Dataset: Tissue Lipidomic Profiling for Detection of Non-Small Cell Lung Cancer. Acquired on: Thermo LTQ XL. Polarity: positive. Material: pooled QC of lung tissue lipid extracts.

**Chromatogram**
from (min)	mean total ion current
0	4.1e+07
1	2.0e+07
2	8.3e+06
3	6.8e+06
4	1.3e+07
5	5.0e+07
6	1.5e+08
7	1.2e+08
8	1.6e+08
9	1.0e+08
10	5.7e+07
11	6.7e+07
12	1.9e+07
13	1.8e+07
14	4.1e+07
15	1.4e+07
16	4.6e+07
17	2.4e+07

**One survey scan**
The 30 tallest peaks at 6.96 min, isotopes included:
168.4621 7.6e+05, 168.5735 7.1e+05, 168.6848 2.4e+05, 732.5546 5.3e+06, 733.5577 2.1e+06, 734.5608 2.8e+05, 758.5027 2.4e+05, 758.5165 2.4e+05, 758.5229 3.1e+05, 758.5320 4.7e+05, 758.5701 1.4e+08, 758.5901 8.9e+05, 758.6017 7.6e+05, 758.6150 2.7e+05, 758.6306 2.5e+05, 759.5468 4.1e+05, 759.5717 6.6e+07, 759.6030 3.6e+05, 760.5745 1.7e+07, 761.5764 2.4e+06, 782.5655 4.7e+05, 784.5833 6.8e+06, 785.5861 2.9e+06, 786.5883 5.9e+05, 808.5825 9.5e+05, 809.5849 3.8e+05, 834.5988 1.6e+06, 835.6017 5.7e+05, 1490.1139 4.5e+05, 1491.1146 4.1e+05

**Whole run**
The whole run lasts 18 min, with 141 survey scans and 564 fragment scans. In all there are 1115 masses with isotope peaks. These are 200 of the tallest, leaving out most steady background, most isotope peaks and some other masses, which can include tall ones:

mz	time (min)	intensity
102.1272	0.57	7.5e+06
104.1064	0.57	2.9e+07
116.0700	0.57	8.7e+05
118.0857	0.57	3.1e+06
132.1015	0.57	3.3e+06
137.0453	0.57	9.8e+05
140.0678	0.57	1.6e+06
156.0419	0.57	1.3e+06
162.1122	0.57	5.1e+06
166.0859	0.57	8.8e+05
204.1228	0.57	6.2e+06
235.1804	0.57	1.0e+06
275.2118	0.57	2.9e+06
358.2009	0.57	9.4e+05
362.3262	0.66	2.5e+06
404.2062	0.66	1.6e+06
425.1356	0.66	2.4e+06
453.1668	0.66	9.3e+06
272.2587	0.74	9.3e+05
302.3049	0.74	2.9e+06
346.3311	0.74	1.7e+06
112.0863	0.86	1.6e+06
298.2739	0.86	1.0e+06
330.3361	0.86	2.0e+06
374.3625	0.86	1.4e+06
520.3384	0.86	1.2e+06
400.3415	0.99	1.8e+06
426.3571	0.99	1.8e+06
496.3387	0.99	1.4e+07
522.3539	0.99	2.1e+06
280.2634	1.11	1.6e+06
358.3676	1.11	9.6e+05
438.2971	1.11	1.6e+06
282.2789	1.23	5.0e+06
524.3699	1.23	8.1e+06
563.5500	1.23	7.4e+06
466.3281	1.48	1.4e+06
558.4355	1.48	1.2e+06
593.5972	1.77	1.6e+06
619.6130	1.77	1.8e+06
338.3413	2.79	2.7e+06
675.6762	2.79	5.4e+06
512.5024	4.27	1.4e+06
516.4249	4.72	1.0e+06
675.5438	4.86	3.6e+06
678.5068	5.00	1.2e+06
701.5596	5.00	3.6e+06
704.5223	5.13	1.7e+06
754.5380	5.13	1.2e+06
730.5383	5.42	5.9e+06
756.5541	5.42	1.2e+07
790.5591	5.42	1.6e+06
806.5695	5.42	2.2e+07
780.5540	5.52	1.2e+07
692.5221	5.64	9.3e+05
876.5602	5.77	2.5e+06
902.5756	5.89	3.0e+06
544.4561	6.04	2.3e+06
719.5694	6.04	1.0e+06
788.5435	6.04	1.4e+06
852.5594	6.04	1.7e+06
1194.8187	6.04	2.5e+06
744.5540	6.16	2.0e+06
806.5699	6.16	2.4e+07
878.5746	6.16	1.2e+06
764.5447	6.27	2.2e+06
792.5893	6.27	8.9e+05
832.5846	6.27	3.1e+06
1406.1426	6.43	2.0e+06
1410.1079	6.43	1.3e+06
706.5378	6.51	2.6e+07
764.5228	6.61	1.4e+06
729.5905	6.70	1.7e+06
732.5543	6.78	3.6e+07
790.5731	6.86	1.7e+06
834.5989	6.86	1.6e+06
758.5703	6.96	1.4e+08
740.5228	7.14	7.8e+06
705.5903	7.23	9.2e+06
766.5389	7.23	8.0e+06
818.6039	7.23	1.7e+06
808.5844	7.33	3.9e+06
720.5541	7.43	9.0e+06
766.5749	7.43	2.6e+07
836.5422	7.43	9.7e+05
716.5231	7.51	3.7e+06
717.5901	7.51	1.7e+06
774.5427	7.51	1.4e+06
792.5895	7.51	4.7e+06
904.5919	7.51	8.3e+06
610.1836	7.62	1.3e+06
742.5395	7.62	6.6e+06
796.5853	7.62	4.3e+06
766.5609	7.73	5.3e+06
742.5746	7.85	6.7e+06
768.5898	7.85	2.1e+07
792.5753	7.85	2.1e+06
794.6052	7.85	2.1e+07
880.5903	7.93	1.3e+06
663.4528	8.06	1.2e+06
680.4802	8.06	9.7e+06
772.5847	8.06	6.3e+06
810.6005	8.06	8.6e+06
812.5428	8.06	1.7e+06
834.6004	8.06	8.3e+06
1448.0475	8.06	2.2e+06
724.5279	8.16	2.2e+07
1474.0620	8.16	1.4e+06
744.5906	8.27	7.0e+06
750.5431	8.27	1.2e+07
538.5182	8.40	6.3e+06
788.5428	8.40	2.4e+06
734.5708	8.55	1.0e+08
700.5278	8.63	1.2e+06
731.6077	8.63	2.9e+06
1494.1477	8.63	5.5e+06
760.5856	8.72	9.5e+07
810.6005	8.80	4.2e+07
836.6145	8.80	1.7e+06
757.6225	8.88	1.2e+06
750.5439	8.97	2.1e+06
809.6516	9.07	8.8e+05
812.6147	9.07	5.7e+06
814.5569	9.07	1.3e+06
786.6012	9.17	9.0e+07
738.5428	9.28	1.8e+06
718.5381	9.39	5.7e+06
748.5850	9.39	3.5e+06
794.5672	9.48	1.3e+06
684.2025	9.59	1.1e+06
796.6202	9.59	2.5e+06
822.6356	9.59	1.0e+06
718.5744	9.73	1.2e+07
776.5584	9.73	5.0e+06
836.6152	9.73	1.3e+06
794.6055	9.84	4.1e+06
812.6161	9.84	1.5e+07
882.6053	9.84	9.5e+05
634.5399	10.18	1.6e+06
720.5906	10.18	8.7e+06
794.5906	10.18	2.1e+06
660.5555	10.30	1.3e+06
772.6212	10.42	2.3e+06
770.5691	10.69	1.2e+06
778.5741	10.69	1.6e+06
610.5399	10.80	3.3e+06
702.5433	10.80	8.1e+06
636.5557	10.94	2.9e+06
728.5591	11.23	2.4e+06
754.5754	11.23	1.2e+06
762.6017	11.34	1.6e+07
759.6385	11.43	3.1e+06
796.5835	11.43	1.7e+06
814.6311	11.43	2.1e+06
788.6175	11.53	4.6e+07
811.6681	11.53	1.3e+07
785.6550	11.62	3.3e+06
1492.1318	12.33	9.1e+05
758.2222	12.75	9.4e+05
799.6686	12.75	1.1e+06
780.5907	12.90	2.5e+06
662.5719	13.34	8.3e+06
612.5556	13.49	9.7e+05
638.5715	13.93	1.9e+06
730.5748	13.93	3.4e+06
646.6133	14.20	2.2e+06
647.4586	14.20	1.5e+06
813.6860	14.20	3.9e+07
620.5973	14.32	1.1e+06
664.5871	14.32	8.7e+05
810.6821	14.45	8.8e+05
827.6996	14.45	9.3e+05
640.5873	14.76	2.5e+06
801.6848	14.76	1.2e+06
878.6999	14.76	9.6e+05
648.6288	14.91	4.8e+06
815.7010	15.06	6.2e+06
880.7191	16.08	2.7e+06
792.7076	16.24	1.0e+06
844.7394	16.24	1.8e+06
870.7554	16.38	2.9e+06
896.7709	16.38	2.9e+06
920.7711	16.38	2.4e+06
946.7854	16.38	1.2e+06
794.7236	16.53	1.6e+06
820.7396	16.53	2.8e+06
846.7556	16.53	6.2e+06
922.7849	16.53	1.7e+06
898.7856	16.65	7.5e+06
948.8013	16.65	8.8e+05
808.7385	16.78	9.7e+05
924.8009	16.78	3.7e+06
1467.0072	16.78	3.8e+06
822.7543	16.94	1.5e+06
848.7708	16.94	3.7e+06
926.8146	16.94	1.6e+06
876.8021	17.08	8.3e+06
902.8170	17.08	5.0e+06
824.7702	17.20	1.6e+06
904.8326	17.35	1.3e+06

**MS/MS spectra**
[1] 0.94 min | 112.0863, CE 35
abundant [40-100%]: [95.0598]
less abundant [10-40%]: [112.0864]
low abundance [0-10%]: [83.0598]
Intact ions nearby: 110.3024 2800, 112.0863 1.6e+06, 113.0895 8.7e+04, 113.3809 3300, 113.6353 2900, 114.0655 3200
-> [M+H]+ of C5H9N3: Histamine, NCCc1c[nH]cn1.
Assigned peaks:
- 112.0864 C5H10N3+ (precursor)
- 95.0598 C5H7N2+
- 83.0598 C4H7N2+
Chance of each structure for C5H9N3 [M+H]+:
- 0.97 Histamine, NCCc1c[nH]cn1
- 0.03 something else

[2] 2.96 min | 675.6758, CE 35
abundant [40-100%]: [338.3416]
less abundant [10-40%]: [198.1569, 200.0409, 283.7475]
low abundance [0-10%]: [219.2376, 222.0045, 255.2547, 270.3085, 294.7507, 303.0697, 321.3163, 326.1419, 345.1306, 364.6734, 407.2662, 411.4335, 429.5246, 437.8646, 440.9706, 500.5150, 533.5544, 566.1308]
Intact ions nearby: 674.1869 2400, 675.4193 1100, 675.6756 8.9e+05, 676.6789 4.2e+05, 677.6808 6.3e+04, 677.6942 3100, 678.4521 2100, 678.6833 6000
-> Tentatively the lipid FA 22:1 amide (C22H43NO, [2M+H]+). This ion alone may not settle the call.
Assigned peaks:
- 338.3416 C22H44NO+
- 321.3163 C22H41O+

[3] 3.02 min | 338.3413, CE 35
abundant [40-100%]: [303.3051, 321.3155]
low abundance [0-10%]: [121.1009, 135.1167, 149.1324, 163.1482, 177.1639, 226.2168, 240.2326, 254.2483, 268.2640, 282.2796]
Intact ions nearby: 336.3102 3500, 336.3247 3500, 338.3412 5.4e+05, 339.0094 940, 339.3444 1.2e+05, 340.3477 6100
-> Comes out with scan 2, and together they fit one molecule, C22H43NO, as [2M+H]+ there and [M+H]+ here. Level 3: C22H43NO | [M+H]+ | FA 22:1 amide or isomer.
Assigned peaks:
- 321.3155 C22H41O+
- 303.3051 C22H39+
- 282.2796 C18H36NO+
- 268.2640 C17H34NO+
- 254.2483 C16H32NO+
- 240.2326 C15H30NO+
- 226.2168 C14H28NO+
- 177.1639 C13H21+
- 163.1482 C12H19+
- 149.1324 C11H17+
- 135.1167 C10H15+
- 121.1009 C9H13+

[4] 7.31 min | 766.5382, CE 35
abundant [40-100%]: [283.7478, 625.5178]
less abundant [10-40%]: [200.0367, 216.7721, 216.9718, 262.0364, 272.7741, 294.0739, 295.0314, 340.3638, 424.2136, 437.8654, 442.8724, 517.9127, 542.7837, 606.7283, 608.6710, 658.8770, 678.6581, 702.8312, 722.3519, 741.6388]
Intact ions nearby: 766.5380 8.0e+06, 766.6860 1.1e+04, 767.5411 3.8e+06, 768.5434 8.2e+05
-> [M+H]+ of PE 38:5, C43H76NO8P (rule-based lipid annotation).
Assigned peaks:
- 625.5178 C41H69O4+
- 294.0739 C10H17NO7P+

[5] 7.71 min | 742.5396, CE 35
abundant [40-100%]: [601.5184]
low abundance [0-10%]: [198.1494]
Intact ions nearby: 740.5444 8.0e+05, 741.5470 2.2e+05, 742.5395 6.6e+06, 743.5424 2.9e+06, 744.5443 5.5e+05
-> Level 3: PE 36:3 | C41H76NO8P | [M+H]+. Sum composition; the individual chains are not resolved.
Assigned peaks:
- 601.5184 C39H69O4+

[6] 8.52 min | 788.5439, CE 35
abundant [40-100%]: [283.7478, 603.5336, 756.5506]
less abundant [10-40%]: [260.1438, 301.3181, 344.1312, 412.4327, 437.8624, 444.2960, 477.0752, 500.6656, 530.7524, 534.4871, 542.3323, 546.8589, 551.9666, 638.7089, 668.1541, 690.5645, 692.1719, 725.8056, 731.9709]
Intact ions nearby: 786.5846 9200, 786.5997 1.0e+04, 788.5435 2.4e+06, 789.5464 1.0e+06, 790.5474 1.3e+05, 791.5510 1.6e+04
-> Lipid: PS 36:2 (C42H78NO10P, [M+H]+).
Assigned peaks:
- 690.5645 C42H76NO6+
- 603.5336 C39H71O4+
- 534.4871 C34H64NO3+
- 444.2960 C23H42NO7+
- 260.1438 C19H18N+

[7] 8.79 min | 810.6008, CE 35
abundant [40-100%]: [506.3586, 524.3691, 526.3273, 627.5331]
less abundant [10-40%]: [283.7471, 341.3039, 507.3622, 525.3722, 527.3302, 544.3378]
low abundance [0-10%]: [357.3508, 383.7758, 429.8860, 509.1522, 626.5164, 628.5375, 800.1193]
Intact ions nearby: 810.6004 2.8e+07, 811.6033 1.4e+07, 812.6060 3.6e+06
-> Likely the lipid PC 38:4 (C46H84NO8P, [M+H]+).
Assigned peaks:
- 627.5331 C41H71O4+
- 626.5164 C40H68NO4+
- 544.3378 C28H51NO7P+
- 526.3273 C28H49NO6P+
- 524.3691 C26H55NO7P+
- 506.3586 C26H53NO6P+
- 341.3039 C21H41O3+

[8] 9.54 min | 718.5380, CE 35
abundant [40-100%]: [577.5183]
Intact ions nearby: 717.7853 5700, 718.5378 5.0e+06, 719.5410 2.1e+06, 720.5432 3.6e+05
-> PE 34:1, C39H76NO8P, [M+H]+; phosphatidylethanolamine by its class-specific fragments.
Assigned peaks:
- 577.5183 C37H69O4+

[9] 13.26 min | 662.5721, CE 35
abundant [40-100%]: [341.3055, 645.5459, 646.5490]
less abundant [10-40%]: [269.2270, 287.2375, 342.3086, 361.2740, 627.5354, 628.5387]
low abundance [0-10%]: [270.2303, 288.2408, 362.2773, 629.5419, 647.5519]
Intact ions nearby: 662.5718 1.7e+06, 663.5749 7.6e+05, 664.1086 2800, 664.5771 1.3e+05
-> diacylglycerol; DG 18:0_20:4; C41H72O5; [M+NH4]+.
Assigned peaks:
- 645.5459 C41H73O5+
- 627.5354 C41H71O4+
- 361.2740 C23H37O3+
- 341.3055 C21H41O3+
- 287.2375 C20H31O+
- 269.2270 C20H29+

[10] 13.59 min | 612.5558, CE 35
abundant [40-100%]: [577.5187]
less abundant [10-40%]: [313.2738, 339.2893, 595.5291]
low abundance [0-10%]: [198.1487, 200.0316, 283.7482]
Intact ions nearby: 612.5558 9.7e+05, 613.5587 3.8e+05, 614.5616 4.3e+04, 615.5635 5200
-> The fragments point to diacylglycerol: DG 16:0_18:1, C37H70O5, [M+NH4]+.
Assigned peaks:
- 595.5291 C37H71O5+
- 577.5187 C37H69O4+
- 339.2893 C21H39O3+
- 313.2738 C19H37O3+
- 198.1487 C11H20NO2+

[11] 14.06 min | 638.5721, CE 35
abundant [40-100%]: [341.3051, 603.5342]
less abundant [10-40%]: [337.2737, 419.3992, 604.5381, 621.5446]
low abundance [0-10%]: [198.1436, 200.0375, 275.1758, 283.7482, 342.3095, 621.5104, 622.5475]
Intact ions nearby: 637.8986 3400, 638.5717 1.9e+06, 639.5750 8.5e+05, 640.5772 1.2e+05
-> diacylglycerol; DG 18:0_18:2; C39H72O5; [M+NH4]+.
Assigned peaks:
- 621.5446 C39H73O5+
- 603.5342 C39H71O4+
- 341.3051 C21H41O3+
- 337.2737 C21H37O3+

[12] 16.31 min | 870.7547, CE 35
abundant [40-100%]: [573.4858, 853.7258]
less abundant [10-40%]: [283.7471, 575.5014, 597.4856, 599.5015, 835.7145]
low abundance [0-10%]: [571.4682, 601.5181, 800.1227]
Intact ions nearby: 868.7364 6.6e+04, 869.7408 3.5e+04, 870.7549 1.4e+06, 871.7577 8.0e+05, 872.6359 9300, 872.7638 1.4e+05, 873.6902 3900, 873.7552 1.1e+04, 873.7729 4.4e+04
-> Lipid: TG 52:5 (C55H96O6, [M+NH4]+).
Assigned peaks:
- 853.7258 C55H97O6+
- 835.7145 C55H95O5+
- 599.5015 C39H67O4+
- 597.4856 C39H65O4+
- 575.5014 C37H67O4+
- 573.4858 C37H65O4+

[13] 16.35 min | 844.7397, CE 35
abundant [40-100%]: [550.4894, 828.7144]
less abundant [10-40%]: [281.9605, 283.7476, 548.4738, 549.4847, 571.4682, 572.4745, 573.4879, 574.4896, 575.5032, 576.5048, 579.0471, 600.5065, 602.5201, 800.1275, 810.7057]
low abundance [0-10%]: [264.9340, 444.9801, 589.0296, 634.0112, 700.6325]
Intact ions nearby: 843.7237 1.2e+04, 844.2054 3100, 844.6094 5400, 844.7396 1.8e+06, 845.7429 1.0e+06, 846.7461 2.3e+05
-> triacylglycerol; TG 50:4; C53H94O6; [M+NH4]+.
Assigned peaks:
- 810.7057 C53H94O5+•
- 575.5032 C37H67O4+
- 573.4879 C37H65O4+
- 549.4847 C35H65O4+

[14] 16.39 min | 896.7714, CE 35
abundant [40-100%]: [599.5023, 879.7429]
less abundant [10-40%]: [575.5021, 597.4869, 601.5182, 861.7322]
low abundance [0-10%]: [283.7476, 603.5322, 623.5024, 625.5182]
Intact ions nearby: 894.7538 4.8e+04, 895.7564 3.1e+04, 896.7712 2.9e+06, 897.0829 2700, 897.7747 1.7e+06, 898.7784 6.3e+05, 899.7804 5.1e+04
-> Lipid: TG 54:6 (C57H98O6, [M+NH4]+).
Assigned peaks:
- 879.7429 C57H99O6+
- 861.7322 C57H97O5+
- 623.5024 C41H67O4+
- 601.5182 C39H69O4+
- 599.5023 C39H67O4+
- 597.4869 C39H65O4+
- 575.5021 C37H67O4+

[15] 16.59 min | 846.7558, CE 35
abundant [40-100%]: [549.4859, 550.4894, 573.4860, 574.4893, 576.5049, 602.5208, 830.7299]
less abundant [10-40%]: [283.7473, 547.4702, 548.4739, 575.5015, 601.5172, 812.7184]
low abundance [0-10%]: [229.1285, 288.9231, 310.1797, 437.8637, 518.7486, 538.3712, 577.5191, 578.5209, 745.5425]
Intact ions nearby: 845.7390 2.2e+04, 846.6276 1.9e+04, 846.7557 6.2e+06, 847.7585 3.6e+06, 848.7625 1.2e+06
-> Lipid: TG 50:3 (C53H96O6, [M+NH4]+).
Assigned peaks:
- 601.5172 C39H69O4+
- 575.5015 C37H67O4+
- 573.4860 C37H65O4+
- 549.4859 C35H65O4+
- 547.4702 C35H63O4+

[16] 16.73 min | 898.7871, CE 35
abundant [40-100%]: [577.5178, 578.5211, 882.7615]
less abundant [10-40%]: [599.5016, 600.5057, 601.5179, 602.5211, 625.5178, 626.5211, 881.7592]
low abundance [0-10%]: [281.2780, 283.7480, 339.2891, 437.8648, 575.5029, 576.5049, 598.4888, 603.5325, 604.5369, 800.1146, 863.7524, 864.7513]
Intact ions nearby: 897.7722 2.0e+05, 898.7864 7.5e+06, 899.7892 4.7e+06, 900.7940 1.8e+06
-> Level 3: TG 54:5 | C57H100O6 | [M+NH4]+. Sum composition; the individual chains are not resolved.
Assigned peaks:
- 881.7592 C57H101O6+
- 625.5178 C41H69O4+
- 603.5325 C39H71O4+
- 601.5179 C39H69O4+
- 599.5016 C39H67O4+
- 577.5178 C37H69O4+
- 575.5029 C37H67O4+

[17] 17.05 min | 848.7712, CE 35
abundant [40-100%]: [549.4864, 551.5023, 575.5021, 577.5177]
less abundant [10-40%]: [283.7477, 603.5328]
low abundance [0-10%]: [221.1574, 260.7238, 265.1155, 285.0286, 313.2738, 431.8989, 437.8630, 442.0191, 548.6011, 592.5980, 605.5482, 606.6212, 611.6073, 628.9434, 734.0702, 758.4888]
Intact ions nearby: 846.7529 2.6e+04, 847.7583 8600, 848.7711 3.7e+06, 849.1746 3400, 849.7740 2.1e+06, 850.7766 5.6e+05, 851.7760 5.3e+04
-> Lipid: TG 50:2 (C53H98O6, [M+NH4]+).
Assigned peaks:
- 603.5328 C39H71O4+
- 577.5177 C37H69O4+
- 575.5021 C37H67O4+
- 551.5023 C35H67O4+
- 549.4864 C35H65O4+

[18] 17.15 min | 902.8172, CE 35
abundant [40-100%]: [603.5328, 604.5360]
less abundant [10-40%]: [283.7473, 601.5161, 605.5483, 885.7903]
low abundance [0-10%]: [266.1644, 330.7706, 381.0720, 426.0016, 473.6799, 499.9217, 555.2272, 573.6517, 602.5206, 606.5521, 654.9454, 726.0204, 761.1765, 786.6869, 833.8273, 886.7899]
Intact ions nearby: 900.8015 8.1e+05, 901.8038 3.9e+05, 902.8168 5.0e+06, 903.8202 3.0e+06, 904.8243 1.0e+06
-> Level 3: TG 54:3 | C57H104O6 | [M+NH4]+.
Assigned peaks:
- 885.7903 C57H105O6+
- 605.5483 C39H73O4+
- 603.5328 C39H71O4+
- 601.5161 C39H69O4+

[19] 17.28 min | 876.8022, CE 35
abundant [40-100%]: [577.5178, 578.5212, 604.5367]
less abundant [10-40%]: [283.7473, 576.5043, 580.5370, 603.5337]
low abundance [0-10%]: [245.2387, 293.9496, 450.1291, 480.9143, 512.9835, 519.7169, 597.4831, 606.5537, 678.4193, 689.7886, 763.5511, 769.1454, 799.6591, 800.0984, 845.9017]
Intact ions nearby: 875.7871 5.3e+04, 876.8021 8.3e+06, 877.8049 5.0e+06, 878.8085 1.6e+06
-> [M+NH4]+ of TG 52:2, C55H102O6 (rule-based lipid annotation). Only the total of carbons and double bonds is known.
Assigned peaks:
- 689.7886 C49H101+
- 603.5337 C39H71O4+
- 577.5178 C37H69O4+

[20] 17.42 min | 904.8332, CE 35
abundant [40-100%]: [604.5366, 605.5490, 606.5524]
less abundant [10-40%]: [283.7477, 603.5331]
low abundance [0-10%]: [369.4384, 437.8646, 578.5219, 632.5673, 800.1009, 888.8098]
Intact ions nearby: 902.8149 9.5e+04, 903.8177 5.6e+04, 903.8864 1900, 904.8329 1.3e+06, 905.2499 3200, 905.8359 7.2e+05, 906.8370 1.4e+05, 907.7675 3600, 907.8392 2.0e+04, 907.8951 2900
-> Level 3: TG 54:2 | C57H106O6 | [M+NH4]+. Sum composition; the individual chains are not resolved.
Assigned peaks:
- 605.5490 C39H73O4+
- 603.5331 C39H71O4+

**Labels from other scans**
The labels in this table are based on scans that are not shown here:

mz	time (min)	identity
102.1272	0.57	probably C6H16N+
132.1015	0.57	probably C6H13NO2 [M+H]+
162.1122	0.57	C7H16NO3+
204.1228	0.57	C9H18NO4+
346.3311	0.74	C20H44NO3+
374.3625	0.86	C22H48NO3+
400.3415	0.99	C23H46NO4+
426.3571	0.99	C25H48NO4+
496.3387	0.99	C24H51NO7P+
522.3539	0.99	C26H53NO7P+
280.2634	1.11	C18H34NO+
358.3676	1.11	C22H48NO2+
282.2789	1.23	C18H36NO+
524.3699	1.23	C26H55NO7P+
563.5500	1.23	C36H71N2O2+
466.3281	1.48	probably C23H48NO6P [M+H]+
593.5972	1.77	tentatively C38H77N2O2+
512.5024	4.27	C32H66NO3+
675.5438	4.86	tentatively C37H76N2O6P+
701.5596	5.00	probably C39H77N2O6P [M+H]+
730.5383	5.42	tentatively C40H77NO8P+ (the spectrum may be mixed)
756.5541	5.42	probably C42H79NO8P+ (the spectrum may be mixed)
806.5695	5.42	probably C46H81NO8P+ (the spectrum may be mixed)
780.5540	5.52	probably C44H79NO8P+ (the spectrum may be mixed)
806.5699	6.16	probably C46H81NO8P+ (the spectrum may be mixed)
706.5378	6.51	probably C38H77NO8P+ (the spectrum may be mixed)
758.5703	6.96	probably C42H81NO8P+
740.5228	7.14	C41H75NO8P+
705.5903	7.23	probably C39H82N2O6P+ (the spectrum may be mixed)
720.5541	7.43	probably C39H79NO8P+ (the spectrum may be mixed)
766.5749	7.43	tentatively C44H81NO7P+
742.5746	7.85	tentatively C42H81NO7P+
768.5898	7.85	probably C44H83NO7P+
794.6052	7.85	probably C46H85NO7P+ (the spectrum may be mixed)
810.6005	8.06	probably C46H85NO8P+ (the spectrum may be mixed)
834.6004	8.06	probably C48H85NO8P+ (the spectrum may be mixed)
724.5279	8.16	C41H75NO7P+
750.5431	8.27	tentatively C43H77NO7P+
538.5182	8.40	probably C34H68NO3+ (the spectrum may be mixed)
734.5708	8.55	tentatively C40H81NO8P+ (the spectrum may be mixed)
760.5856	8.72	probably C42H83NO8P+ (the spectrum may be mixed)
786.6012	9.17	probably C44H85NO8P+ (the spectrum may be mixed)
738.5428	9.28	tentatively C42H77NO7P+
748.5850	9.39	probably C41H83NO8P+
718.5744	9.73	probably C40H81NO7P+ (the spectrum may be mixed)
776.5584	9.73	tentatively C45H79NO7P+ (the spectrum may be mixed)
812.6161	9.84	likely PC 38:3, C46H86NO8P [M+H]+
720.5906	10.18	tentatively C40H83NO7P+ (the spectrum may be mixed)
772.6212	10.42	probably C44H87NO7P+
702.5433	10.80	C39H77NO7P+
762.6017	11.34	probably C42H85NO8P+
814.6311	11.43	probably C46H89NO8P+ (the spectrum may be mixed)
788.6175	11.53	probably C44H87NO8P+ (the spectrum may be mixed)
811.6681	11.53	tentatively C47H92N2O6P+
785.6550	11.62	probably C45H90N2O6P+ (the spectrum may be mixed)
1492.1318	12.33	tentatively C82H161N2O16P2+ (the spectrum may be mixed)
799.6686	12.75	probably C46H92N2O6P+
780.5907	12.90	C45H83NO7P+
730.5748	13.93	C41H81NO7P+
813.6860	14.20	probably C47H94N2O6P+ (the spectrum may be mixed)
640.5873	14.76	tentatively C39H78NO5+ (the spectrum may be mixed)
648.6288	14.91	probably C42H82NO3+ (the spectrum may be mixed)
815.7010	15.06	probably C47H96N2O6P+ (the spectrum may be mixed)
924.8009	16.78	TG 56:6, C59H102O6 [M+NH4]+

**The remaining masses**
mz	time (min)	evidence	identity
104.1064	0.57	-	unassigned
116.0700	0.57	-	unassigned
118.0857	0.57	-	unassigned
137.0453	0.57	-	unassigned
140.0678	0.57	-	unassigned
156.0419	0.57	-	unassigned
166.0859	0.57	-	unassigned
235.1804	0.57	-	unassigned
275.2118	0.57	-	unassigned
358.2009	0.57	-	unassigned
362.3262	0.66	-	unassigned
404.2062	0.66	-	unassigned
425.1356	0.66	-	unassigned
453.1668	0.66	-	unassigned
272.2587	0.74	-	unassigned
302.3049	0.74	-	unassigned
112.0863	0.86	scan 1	Histamine, C5H9N3 [M+H]+
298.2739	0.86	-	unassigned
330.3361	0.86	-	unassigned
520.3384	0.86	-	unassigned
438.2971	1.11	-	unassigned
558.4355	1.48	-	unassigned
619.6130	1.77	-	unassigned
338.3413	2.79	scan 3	tentatively FA 22:1 amide or an isomer, C22H43NO [M+H]+, usually a lab contaminant
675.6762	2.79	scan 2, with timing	probably [2M+H]+ of the molecule that gives 338.3413 (tentatively FA 22:1 amide or an isomer), usually a lab contaminant
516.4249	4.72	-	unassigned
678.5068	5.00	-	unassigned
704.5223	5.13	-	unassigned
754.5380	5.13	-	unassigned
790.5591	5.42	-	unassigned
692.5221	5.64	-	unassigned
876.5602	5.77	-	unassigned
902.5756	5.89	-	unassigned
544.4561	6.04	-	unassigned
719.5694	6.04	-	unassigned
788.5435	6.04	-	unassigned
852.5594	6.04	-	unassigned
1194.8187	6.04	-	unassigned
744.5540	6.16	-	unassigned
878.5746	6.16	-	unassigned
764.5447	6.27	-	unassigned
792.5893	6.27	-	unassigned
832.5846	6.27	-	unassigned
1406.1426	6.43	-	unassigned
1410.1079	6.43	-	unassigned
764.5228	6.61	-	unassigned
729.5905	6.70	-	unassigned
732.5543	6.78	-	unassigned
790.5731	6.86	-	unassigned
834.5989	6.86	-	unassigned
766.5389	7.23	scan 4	PE 38:5, C43H76NO8P [M+H]+
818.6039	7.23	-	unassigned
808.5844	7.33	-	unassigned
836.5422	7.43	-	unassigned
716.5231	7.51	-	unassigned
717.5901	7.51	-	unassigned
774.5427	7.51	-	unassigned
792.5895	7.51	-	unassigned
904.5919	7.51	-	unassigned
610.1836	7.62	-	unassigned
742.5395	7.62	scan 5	PE 36:3, C41H76NO8P [M+H]+
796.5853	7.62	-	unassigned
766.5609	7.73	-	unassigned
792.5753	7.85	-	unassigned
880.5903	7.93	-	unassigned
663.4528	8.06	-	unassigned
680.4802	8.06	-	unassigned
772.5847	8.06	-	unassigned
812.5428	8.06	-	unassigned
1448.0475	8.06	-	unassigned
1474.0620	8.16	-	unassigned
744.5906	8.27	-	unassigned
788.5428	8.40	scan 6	PS 36:2, C42H78NO10P [M+H]+
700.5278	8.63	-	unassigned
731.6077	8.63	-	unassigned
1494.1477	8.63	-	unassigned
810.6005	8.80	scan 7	likely PC 38:4, C46H84NO8P [M+H]+
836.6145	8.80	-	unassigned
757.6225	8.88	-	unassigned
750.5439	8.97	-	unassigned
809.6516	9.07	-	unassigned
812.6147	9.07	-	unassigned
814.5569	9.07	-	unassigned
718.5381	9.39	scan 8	PE 34:1, C39H76NO8P [M+H]+
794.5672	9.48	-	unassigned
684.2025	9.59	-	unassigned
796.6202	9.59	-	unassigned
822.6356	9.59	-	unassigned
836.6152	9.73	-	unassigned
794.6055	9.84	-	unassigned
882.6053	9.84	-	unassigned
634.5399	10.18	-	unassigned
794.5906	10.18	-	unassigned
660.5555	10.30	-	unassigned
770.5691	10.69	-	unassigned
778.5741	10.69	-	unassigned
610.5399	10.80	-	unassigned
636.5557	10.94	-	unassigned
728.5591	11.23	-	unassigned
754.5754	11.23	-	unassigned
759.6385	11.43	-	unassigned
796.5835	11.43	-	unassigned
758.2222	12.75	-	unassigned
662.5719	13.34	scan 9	DG 18:0_20:4, C41H72O5 [M+NH4]+
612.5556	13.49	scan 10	DG 16:0_18:1, C37H70O5 [M+NH4]+
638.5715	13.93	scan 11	DG 18:0_18:2, C39H72O5 [M+NH4]+
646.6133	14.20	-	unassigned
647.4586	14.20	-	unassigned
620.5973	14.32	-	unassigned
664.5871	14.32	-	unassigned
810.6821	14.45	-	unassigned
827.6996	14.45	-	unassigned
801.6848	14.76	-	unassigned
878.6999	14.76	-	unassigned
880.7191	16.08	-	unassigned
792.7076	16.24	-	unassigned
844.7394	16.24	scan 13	TG 50:4, C53H94O6 [M+NH4]+
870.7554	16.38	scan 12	TG 52:5, C55H96O6 [M+NH4]+
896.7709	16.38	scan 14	TG 54:6, C57H98O6 [M+NH4]+
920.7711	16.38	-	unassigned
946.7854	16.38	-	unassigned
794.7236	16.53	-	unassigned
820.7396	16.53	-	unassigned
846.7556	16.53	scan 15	TG 50:3, C53H96O6 [M+NH4]+
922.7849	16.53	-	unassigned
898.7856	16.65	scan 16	TG 54:5, C57H100O6 [M+NH4]+
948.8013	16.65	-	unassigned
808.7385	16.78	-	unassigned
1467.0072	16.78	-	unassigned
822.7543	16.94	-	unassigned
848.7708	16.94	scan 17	TG 50:2, C53H98O6 [M+NH4]+
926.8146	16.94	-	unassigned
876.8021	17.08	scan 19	TG 52:2, C55H102O6 [M+NH4]+
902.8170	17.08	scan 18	TG 54:3, C57H104O6 [M+NH4]+
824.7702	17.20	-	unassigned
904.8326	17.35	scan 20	TG 54:2, C57H106O6 [M+NH4]+

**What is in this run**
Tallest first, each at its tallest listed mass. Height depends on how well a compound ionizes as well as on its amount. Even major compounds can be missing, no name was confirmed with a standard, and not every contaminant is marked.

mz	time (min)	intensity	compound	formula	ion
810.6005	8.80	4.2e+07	likely PC 38:4	C46H84NO8P	[M+H]+
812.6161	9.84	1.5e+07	likely PC 38:3	C46H86NO8P	[M+H]+
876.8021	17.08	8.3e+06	TG 52:2	C55H102O6	[M+NH4]+
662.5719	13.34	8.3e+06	DG 18:0_20:4	C41H72O5	[M+NH4]+
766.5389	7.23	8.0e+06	PE 38:5	C43H76NO8P	[M+H]+
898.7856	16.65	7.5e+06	TG 54:5	C57H100O6	[M+NH4]+
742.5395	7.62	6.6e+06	PE 36:3	C41H76NO8P	[M+H]+
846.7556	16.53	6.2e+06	TG 50:3	C53H96O6	[M+NH4]+
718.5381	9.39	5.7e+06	PE 34:1	C39H76NO8P	[M+H]+
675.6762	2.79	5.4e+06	tentatively FA 22:1 amide or an isomer, usually a lab contaminant	C22H43NO	probably [2M+H]+
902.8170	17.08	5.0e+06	TG 54:3	C57H104O6	[M+NH4]+
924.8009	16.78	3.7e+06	TG 56:6	C59H102O6	[M+NH4]+
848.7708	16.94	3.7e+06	TG 50:2	C53H98O6	[M+NH4]+
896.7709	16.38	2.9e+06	TG 54:6	C57H98O6	[M+NH4]+
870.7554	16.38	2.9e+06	TG 52:5	C55H96O6	[M+NH4]+
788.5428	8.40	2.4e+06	PS 36:2	C42H78NO10P	[M+H]+
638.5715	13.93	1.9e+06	DG 18:0_18:2	C39H72O5	[M+NH4]+
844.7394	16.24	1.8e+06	TG 50:4	C53H94O6	[M+NH4]+
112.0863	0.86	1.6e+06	Histamine	C5H9N3	[M+H]+
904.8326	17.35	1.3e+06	TG 54:2	C57H106O6	[M+NH4]+
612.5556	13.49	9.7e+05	DG 16:0_18:1	C37H70O5	[M+NH4]+